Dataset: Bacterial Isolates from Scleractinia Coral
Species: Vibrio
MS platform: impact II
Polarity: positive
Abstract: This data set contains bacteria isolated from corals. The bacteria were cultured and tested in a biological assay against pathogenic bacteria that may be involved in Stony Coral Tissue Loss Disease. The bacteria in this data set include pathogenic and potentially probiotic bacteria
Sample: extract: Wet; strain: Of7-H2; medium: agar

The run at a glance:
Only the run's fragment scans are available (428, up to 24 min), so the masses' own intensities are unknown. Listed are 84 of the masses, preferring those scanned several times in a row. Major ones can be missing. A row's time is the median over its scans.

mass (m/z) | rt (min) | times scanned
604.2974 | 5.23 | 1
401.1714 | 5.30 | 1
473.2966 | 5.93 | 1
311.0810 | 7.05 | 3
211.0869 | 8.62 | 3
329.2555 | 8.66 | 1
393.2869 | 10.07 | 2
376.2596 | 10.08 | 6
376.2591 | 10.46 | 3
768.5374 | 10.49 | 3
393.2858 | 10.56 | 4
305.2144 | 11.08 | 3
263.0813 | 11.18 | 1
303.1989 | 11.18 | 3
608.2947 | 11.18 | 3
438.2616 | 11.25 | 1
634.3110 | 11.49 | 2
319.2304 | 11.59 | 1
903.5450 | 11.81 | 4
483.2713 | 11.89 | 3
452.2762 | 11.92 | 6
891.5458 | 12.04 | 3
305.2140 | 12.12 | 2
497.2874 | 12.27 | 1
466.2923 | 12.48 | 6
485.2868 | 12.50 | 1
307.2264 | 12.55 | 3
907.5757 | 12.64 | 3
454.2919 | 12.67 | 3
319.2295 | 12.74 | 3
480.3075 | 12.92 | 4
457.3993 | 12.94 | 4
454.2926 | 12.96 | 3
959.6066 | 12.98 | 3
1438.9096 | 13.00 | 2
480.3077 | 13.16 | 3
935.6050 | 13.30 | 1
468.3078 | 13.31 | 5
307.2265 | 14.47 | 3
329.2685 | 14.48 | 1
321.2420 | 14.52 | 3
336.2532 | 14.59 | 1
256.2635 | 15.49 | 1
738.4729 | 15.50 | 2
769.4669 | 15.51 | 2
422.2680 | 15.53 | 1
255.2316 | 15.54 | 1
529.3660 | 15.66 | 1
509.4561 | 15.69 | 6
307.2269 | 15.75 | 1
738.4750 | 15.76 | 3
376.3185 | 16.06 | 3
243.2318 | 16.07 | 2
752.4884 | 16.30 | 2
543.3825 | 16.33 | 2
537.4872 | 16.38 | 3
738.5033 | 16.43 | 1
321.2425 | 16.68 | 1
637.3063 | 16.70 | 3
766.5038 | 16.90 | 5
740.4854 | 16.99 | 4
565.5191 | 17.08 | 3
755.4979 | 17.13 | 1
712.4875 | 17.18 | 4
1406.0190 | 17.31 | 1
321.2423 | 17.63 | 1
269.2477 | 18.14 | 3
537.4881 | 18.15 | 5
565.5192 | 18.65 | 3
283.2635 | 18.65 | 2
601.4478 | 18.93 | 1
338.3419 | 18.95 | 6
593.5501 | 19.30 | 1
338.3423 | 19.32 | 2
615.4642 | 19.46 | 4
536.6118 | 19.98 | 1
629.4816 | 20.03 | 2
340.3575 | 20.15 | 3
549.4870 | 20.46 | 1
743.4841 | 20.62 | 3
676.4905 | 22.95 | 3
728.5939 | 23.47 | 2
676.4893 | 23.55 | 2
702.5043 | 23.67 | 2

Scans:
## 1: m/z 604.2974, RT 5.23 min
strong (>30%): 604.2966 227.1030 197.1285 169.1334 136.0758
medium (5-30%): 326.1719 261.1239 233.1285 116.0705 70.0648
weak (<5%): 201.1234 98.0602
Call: Likely beta-casochemotide-1, CC(C)C(NC(=O)C1CCCN1C(=O)C(N)Cc1ccc(O)cc1)C(=O)NC(CCC(=O)O)C(=O)N1CCCC1C(=O)O or a close isomer (C29H41N5O9, [M+H]+). Estimated probability 0.75. Likely class: Polypeptides.
Peaks:
m/z 70.0648 C4H8N+
m/z 98.0602 C5H8NO+
m/z 116.0705 C5H10NO2+
m/z 136.0758 C8H10NO+
m/z 169.1334 C9H17N2O+
m/z 197.1285 C10H17N2O2+
m/z 201.1234 C9H17N2O3+
m/z 227.1030 C10H15N2O4+
m/z 233.1285 C13H17N2O2+
m/z 261.1239 C14H17N2O3+
m/z 604.2966 precursor

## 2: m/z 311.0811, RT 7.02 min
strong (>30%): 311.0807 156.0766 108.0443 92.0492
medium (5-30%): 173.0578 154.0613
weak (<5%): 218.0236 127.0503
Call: Putatively Sulfadimethoxine (C12H14N4O4S, [M+H]+): c1cc(S(=O)(=O)Nc2cc(OC)nc(OC)n2)ccc1N.
Peaks:
m/z 92.0492 C6H6N+ (piece *c1ccc(N)cc1)
m/z 108.0443 C6H6NO+
m/z 127.0503 C5H7N2O2+
m/z 154.0613 C6H8N3O2+ (piece *Nc1cc(OC)nc(OC)n1)
m/z 156.0766 C6H10N3O2+ (piece *Nc1cc(OC)nc(OC)n1)
m/z 218.0236 C6H8N3O4S+ (piece *S(=O)(=O)Nc1cc(OC)nc(OC)n1)
m/z 311.0807 precursor

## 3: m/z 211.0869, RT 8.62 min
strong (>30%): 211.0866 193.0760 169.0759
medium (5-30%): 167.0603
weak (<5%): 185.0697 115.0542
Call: [M+H]+ of C13H10N2O, probably 1-acetyl beta carboline, CC(=O)c1nccc2c1[nH]c1ccccc12. Estimated probability 0.74.
Peaks:
m/z 115.0542 C9H7+
m/z 167.0603 C11H7N2+
m/z 169.0759 C11H9N2+
m/z 193.0760 C13H9N2+
m/z 211.0866 precursor
Ranked candidates for C13H10N2O [M+H]+:
1-acetyl beta carboline, CC(=O)c1nccc2c1[nH]c1ccccc12 74%
1-(3H-benzo[e]benzimidazol-2-yl)ethanone, CC(=O)c1nc2c(ccc3ccccc32)[nH]1 5%
something else 21%

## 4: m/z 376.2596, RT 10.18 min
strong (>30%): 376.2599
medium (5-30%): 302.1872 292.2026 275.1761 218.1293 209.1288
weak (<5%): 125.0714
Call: Tentatively CC(C)(C)C(=O)Nc1cc(NC(=O)C(C)(C)C)cc(NC(=O)C(C)(C)C)c1 (C21H33N3O3, [M+H]+). Estimated probability 0.68. Likely class: Benzene and substituted derivatives.
Peaks:
m/z 125.0714 C6H9N2O+
m/z 209.1288 C11H17N2O2+
m/z 218.1293 C12H16N3O+
m/z 275.1761 C16H23N2O2+
m/z 292.2026 C16H26N3O2+
m/z 376.2599 precursor
Ranked candidates for C21H33N3O3 [M+H]+:
CC(C)(C)C(=O)Nc1cc(NC(=O)C(C)(C)C)cc(NC(=O)C(C)(C)C)c1 68%
something else 32%

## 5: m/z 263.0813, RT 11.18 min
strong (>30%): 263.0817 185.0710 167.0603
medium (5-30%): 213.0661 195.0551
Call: Tentatively furan-2-yl(9H-pyrido[3,4-b]indol-1-yl)methanone, O=C(c1ccco1)c1nccc2c1[nH]c1ccccc12 (C16H10N2O2, [M+H]+). Estimated probability 0.65.
Peaks:
m/z 167.0603 C11H7N2+
m/z 195.0551 C12H7N2O+
m/z 213.0661 C12H9N2O2+
m/z 263.0817 precursor
Ranked candidates for C16H10N2O2 [M+H]+:
furan-2-yl(9H-pyrido[3,4-b]indol-1-yl)methanone, O=C(c1ccco1)c1nccc2c1[nH]c1ccccc12 65%
furan-2-yl(pyrrolo[1,2-a]quinoxalin-4-yl)methanone, O=C(c1ccco1)c1nc2ccccc2n2cccc12 3%
something else 32%

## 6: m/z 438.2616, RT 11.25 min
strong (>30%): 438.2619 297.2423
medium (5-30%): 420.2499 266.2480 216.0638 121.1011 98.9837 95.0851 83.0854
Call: LPE 15:1, C20H40NO7P, [M+H]+; lysophosphatidylethanolamine by its class-specific fragments. Double-bond position and branching are not determined.
Peaks:
m/z 83.0854 C6H11+
m/z 95.0851 C7H11+
m/z 98.9837 H4O4P+
m/z 216.0638 C5H15NO6P+
m/z 266.2480 C17H32NO+
m/z 297.2423 C18H33O3+
m/z 420.2499 C20H39NO6P+
m/z 438.2619 precursor

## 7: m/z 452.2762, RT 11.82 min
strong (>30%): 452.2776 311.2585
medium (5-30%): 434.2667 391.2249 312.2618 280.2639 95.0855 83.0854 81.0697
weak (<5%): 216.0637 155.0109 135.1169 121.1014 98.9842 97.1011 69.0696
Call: Lipid: LPE 16:1 (C21H42NO7P, [M+H]+).
Peaks:
m/z 81.0697 C6H9+
m/z 83.0854 C6H11+
m/z 95.0855 C7H11+
m/z 97.1011 C7H13+
m/z 98.9842 H4O4P+
m/z 216.0637 C5H15NO6P+
m/z 280.2639 C18H34NO+
m/z 311.2585 C19H35O3+
m/z 391.2249 C19H36O6P+
m/z 434.2667 C21H41NO6P+
m/z 452.2776 precursor

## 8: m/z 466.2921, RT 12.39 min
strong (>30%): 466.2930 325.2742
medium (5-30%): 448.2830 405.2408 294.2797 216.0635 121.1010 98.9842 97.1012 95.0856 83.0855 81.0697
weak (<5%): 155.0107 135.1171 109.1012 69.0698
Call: Lipid: LPE 17:1 (C22H44NO7P, [M+H]+).
Peaks:
m/z 81.0697 C6H9+
m/z 83.0855 C6H11+
m/z 95.0856 C7H11+
m/z 97.1012 C7H13+
m/z 98.9842 H4O4P+
m/z 155.0107 C3H8O5P+
m/z 216.0635 C5H15NO6P+
m/z 294.2797 C19H36NO+
m/z 325.2742 C20H37O3+
m/z 405.2408 C20H38O6P+
m/z 448.2830 C22H43NO6P+
m/z 466.2930 precursor

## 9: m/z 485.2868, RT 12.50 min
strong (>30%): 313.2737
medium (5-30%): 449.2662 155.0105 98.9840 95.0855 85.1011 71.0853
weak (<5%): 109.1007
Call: Tentatively the lipid LPG 16:0 (C22H45O9P, [M+H]+). Estimated probability 0.70.
Peaks:
m/z 71.0853 C5H11+
m/z 85.1011 C6H13+
m/z 95.0855 C7H11+
m/z 98.9840 H4O4P+
m/z 109.1007 C8H13+
m/z 155.0105 C3H8O5P+
m/z 313.2737 C19H37O3+
m/z 449.2662 C22H42O7P+

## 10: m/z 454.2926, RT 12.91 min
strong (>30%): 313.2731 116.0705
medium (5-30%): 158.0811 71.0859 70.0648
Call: Level 3: LPE 16:0 | C21H44NO7P | [M+H]+.
Peaks:
m/z 70.0648 C4H8N+
m/z 71.0859 C5H11+
m/z 116.0705 C5H10NO2+
m/z 158.0811 C7H12NO3+
m/z 313.2731 C19H37O3+

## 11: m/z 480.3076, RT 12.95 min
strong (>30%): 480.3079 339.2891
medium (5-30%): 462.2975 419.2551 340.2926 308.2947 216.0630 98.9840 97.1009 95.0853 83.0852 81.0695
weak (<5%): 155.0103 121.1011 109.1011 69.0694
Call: LPE 18:1, C23H46NO7P, [M+H]+; lysophosphatidylethanolamine by its class-specific fragments. Double-bond position and branching are not determined.
Peaks:
m/z 81.0695 C6H9+
m/z 83.0852 C6H11+
m/z 95.0853 C7H11+
m/z 97.1009 C7H13+
m/z 98.9840 H4O4P+
m/z 109.1011 C8H13+
m/z 155.0103 C3H8O5P+
m/z 216.0630 C5H15NO6P+
m/z 308.2947 C20H38NO+
m/z 339.2891 C21H39O3+
m/z 419.2551 C21H40O6P+
m/z 462.2975 C23H45NO6P+
m/z 480.3079 precursor

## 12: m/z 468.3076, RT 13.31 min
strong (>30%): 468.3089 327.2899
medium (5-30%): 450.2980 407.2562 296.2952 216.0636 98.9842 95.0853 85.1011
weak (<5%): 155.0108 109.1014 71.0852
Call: [M+H]+ of LPE 17:0, C22H46NO7P (rule-based lipid annotation).
Peaks:
m/z 71.0852 C5H11+
m/z 85.1011 C6H13+
m/z 95.0853 C7H11+
m/z 98.9842 H4O4P+
m/z 216.0636 C5H15NO6P+
m/z 296.2952 C19H38NO+
m/z 327.2899 C20H39O3+
m/z 407.2562 C20H40O6P+
m/z 450.2980 C22H45NO6P+
m/z 468.3089 precursor

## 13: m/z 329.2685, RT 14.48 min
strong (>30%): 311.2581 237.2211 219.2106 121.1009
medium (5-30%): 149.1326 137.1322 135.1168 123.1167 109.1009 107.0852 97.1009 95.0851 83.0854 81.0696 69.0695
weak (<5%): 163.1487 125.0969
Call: Likely the lipid MG 16:1 (C19H36O4, [M+H]+). Estimated probability 0.76.
Peaks:
m/z 69.0695 C5H9+
m/z 81.0696 C6H9+
m/z 83.0854 C6H11+
m/z 95.0851 C7H11+
m/z 97.1009 C7H13+
m/z 107.0852 C8H11+
m/z 109.1009 C8H13+
m/z 123.1167 C9H15+
m/z 137.1322 C10H17+
m/z 149.1326 C11H17+
m/z 163.1487 C12H19+
m/z 219.2106 C16H27+
m/z 237.2211 C16H29O+
m/z 311.2581 C19H35O3+

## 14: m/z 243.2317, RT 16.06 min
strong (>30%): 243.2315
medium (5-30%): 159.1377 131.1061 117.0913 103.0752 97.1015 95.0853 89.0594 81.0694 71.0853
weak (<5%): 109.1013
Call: Likely Pentadecanoic acid, CCCCCCCCCCCCCCC(=O)O or a close isomer (C15H30O2, [M+H]+). Estimated probability 0.74. Likely class: Fatty Acyls.
Peaks:
m/z 71.0853 C5H11+
m/z 81.0694 C6H9+
m/z 95.0853 C7H11+
m/z 97.1015 C7H13+
m/z 103.0752 C5H11O2+
m/z 109.1013 C8H13+
m/z 117.0913 C6H13O2+
m/z 131.1061 C7H15O2+
m/z 159.1377 C9H19O2+
m/z 243.2315 precursor
Ranked candidates for C15H30O2 [M+H]+:
Pentadecanoic acid, CCCCCCCCCCCCCCC(=O)O 39%
Methyl tetradecanoate, CCCCCCCCCCCCCC(=O)OC 7%
something else 54%

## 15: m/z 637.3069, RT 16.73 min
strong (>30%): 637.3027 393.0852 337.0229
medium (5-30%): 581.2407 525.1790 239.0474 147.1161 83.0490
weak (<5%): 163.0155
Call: Tentatively CC(C)(C)c1ccc(OP2(=O)OCC3(CO2)COP(=O)(Oc2ccc(C(C)(C)C)cc2C(C)(C)C)OC3)c(C(C)(C)C)c1 (C33H50O8P2, [M+H]+). Estimated probability 0.64.
Peaks:
m/z 83.0490 C5H7O+
m/z 147.1161 C11H15+
m/z 163.0155 C5H8O4P+
m/z 239.0474 C11H12O4P+
m/z 337.0229 C11H15O8P2+
m/z 393.0852 C15H23O8P2+
m/z 525.1790 C25H35O8P2+
m/z 581.2407 C29H43O8P2+
m/z 637.3027 precursor
Ranked candidates for C33H50O8P2 [M+H]+:
CC(C)(C)c1ccc(OP2(=O)OCC3(CO2)COP(=O)(Oc2ccc(C(C)(C)C)cc2C(C)(C)C)OC3)c(C(C)(C)C)c1 64%
something else 36%

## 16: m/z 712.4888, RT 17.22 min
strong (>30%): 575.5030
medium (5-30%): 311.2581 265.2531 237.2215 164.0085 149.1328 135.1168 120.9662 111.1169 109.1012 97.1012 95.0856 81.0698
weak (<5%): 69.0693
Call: C37H72NNaO8P+; most likely C37H72NO8P as [M+Na]+. No structure assigned. Estimated probability 0.94.
Peaks:
m/z 69.0693 C5H9+
m/z 81.0698 C6H9+
m/z 95.0856 C7H11+
m/z 97.1012 C7H13+
m/z 109.1012 C8H13+
m/z 111.1169 C8H15+
m/z 149.1328 C11H17+
m/z 164.0085 C2H8NNaO4P+
m/z 237.2215 C16H29O+
m/z 265.2531 C18H33O+
m/z 311.2581 C19H35O3+

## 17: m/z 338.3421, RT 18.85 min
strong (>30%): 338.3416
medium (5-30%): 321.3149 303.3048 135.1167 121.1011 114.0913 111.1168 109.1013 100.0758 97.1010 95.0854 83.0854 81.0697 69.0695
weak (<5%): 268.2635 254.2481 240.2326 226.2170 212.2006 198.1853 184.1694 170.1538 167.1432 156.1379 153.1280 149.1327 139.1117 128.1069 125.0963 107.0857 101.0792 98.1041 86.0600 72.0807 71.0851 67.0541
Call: Tentative: FA 22:1 amide (C22H43NO, [M+H]+). Compound class: fatty acid amide.
Peaks:
m/z 67.0541 C5H7+
m/z 69.0695 C5H9+
m/z 71.0851 C5H11+
m/z 81.0697 C6H9+
m/z 83.0854 C6H11+
m/z 86.0600 C4H8NO+
m/z 95.0854 C7H11+
m/z 97.1010 C7H13+
m/z 100.0758 C5H10NO+
m/z 107.0857 C8H11+
m/z 109.1013 C8H13+
m/z 111.1168 C8H15+
m/z 114.0913 C6H12NO+
m/z 125.0963 C8H13O+
m/z 128.1069 C7H14NO+
m/z 139.1117 C9H15O+
m/z 149.1327 C11H17+
m/z 156.1379 C9H18NO+
m/z 167.1432 C11H19O+
m/z 170.1538 C10H20NO+
m/z 184.1694 C11H22NO+
m/z 198.1853 C12H24NO+
m/z 212.2006 C13H26NO+
m/z 226.2170 C14H28NO+
m/z 240.2326 C15H30NO+
m/z 254.2481 C16H32NO+
m/z 303.3048 C22H39+
m/z 321.3149 C22H41O+
m/z 338.3416 precursor

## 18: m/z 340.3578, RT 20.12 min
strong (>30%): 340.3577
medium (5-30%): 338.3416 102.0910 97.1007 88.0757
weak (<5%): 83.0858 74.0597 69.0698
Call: C22H46NO+; most likely C22H45NO as [M+H]+. No structure assigned. Estimated probability 0.96.
Peaks:
m/z 69.0698 C5H9+
m/z 74.0597 C3H8NO+
m/z 83.0858 C6H11+
m/z 88.0757 C4H10NO+
m/z 97.1007 C7H13+
m/z 102.0910 C5H12NO+
m/z 340.3577 precursor
Ranked candidates for C22H45NO [M+H]+:
Docosanamide, CCCCCCCCCCCCCCCCCCCCCC(N)=O 41%
something else 59%

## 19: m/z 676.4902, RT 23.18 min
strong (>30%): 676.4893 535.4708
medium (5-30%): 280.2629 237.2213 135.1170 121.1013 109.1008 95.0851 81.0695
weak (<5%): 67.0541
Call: Level 3: PE 31:1 | C36H70NO8P | [M+H]+.
Peaks:
m/z 81.0695 C6H9+
m/z 95.0851 C7H11+
m/z 109.1008 C8H13+
m/z 237.2213 C16H29O+
m/z 280.2629 C18H34NO+
m/z 535.4708 C34H63O4+
m/z 676.4893 precursor

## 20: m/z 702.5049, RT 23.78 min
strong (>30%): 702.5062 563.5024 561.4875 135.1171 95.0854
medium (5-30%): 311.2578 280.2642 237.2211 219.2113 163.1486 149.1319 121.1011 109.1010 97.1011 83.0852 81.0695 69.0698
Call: phosphatidylethanolamine; PE 33:2; C38H72NO8P; [M+H]+.
Peaks:
m/z 69.0698 C5H9+
m/z 81.0695 C6H9+
m/z 83.0852 C6H11+
m/z 95.0854 C7H11+
m/z 97.1011 C7H13+
m/z 109.1010 C8H13+
m/z 149.1319 C11H17+
m/z 163.1486 C12H19+
m/z 219.2113 C16H27+
m/z 237.2211 C16H29O+
m/z 280.2642 C18H34NO+
m/z 311.2578 C19H35O3+
m/z 561.4875 C36H65O4+
m/z 563.5024 C36H67O4+
m/z 702.5062 precursor

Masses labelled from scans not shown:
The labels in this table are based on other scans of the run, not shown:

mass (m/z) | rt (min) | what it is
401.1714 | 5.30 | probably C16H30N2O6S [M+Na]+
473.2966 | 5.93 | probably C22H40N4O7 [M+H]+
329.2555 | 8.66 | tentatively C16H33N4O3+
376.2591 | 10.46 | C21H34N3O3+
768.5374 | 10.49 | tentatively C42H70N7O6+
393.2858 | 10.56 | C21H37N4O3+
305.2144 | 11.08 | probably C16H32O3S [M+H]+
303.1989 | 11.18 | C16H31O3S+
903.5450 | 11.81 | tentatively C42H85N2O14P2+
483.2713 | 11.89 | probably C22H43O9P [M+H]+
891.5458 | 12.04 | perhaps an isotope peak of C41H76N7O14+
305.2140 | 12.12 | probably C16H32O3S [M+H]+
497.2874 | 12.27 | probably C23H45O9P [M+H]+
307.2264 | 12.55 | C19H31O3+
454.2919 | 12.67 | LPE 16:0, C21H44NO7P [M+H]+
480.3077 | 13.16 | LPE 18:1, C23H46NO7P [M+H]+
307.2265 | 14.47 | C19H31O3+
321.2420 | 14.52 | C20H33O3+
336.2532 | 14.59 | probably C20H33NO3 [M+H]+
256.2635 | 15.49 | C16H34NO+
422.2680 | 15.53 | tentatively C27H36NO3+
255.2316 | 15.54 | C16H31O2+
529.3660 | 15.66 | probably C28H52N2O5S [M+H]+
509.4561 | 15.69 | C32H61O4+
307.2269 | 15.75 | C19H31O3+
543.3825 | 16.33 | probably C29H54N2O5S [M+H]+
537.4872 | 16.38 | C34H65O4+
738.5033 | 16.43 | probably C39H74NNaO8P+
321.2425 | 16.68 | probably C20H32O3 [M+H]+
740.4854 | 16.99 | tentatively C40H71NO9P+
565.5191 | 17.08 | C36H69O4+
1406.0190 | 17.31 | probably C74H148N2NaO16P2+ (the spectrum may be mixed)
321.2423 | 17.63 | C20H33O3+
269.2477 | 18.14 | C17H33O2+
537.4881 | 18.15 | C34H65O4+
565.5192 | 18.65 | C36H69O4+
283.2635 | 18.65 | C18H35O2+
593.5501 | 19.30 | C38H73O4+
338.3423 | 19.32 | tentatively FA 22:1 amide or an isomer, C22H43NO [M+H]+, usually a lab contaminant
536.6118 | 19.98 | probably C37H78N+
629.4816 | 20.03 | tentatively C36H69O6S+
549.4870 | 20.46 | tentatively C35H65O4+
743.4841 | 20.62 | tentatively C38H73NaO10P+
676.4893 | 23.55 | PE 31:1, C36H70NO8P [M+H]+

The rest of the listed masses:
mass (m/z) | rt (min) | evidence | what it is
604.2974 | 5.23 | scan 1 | likely beta-casochemotide-1 or an isomer, C29H41N5O9 [M+H]+
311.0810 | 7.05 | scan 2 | putatively Sulfadimethoxine, C12H14N4O4S [M+H]+, often an added standard
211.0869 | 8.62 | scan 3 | likely 1-acetyl beta carboline, C13H10N2O [M+H]+
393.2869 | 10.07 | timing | probably [M+NH4]+ of the molecule that gives 376.2596 (C21H33N3O3), usually a lab contaminant
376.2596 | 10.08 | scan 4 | tentatively CC(C)(C)C(=O)Nc1cc(NC(=O)C(C)(C)C)cc(NC(=O)C(C)(C)C)c1, C21H33N3O3 [M+H]+, usually a lab contaminant
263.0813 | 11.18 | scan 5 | tentatively furan-2-yl(9H-pyrido[3,4-b]indol-1-yl)methanone, C16H10N2O2 [M+H]+
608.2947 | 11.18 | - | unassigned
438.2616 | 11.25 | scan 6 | LPE 15:1, C20H40NO7P [M+H]+
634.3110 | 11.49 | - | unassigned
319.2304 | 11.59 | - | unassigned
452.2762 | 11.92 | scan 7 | LPE 16:1, C21H42NO7P [M+H]+
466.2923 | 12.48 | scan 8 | LPE 17:1, C22H44NO7P [M+H]+
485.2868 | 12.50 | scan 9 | tentatively LPG 16:0, C22H45O9P [M+H]+
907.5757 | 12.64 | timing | probably [2M+H]+ of the molecule that gives 454.2919 (LPE 16:0)
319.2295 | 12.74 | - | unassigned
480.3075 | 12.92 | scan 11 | LPE 18:1, C23H46NO7P [M+H]+
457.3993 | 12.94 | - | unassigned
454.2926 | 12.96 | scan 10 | LPE 16:0, C21H44NO7P [M+H]+
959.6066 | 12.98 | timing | probably [2M+H]+ of the molecule that gives 480.3075 (LPE 18:1)
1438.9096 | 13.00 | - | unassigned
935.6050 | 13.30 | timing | probably [2M+H]+ of the molecule that gives 468.3078 (LPE 17:0)
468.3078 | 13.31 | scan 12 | LPE 17:0, C22H46NO7P [M+H]+
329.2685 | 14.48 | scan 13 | likely MG 16:1, C19H36O4 [M+H]+
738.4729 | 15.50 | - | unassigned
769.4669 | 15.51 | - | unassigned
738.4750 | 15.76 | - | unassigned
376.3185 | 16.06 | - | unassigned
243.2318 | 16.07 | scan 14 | likely Pentadecanoic acid or an isomer, C15H30O2 [M+H]+
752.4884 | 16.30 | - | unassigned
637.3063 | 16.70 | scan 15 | tentatively CC(C)(C)c1ccc(OP2(=O)OCC3(CO2)COP(=O)(Oc2ccc(C(C)(C)C)cc2C(C)(C)C)OC3)c(C(C)(C)C)c1, C33H50O8P2 [M+H]+, usually a lab contaminant
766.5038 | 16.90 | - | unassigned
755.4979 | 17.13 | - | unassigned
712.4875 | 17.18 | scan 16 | probably C37H72NO8P [M+Na]+
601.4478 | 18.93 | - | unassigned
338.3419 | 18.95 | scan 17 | tentatively FA 22:1 amide or an isomer, C22H43NO [M+H]+, usually a lab contaminant
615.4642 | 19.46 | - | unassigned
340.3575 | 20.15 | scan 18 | probably C22H45NO [M+H]+
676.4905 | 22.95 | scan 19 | PE 31:1, C36H70NO8P [M+H]+
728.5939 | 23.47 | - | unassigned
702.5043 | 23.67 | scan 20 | PE 33:2, C38H72NO8P [M+H]+

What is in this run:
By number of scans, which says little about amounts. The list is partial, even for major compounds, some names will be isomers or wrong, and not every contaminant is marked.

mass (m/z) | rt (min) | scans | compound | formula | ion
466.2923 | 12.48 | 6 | LPE 17:1 | C22H44NO7P | [M+H]+
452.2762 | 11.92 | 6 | LPE 16:1 | C21H42NO7P | [M+H]+
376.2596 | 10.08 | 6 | tentatively CC(C)(C)C(=O)Nc1cc(NC(=O)C(C)(C)C)cc(NC(=O)C(C)(C)C)c1, usually a lab contaminant | C21H33N3O3 | [M+H]+
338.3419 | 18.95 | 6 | tentatively FA 22:1 amide or an isomer, usually a lab contaminant | C22H43NO | [M+H]+
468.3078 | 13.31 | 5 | LPE 17:0 | C22H46NO7P | [M+H]+
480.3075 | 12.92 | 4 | LPE 18:1 | C23H46NO7P | [M+H]+
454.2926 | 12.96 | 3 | LPE 16:0 | C21H44NO7P | [M+H]+
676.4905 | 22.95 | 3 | PE 31:1 | C36H70NO8P | [M+H]+
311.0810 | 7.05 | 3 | putatively Sulfadimethoxine, often an added standard | C12H14N4O4S | [M+H]+
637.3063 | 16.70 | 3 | tentatively CC(C)(C)c1ccc(OP2(=O)OCC3(CO2)COP(=O)(Oc2ccc(C(C)(C)C)cc2C(C)(C)C)OC3)c(C(C)(C)C)c1, usually a lab contaminant | C33H50O8P2 | [M+H]+
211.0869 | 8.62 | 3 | likely 1-acetyl beta carboline | C13H10N2O | [M+H]+
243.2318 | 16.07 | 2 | likely Pentadecanoic acid or an isomer | C15H30O2 | [M+H]+
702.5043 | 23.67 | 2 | PE 33:2 | C38H72NO8P | [M+H]+
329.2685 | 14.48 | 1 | likely MG 16:1 | C19H36O4 | [M+H]+
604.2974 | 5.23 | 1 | likely beta-casochemotide-1 or an isomer | C29H41N5O9 | [M+H]+
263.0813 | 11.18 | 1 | tentatively furan-2-yl(9H-pyrido[3,4-b]indol-1-yl)methanone | C16H10N2O2 | [M+H]+
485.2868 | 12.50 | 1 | tentatively LPG 16:0 | C22H45O9P | [M+H]+
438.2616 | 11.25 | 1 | LPE 15:1 | C20H40NO7P | [M+H]+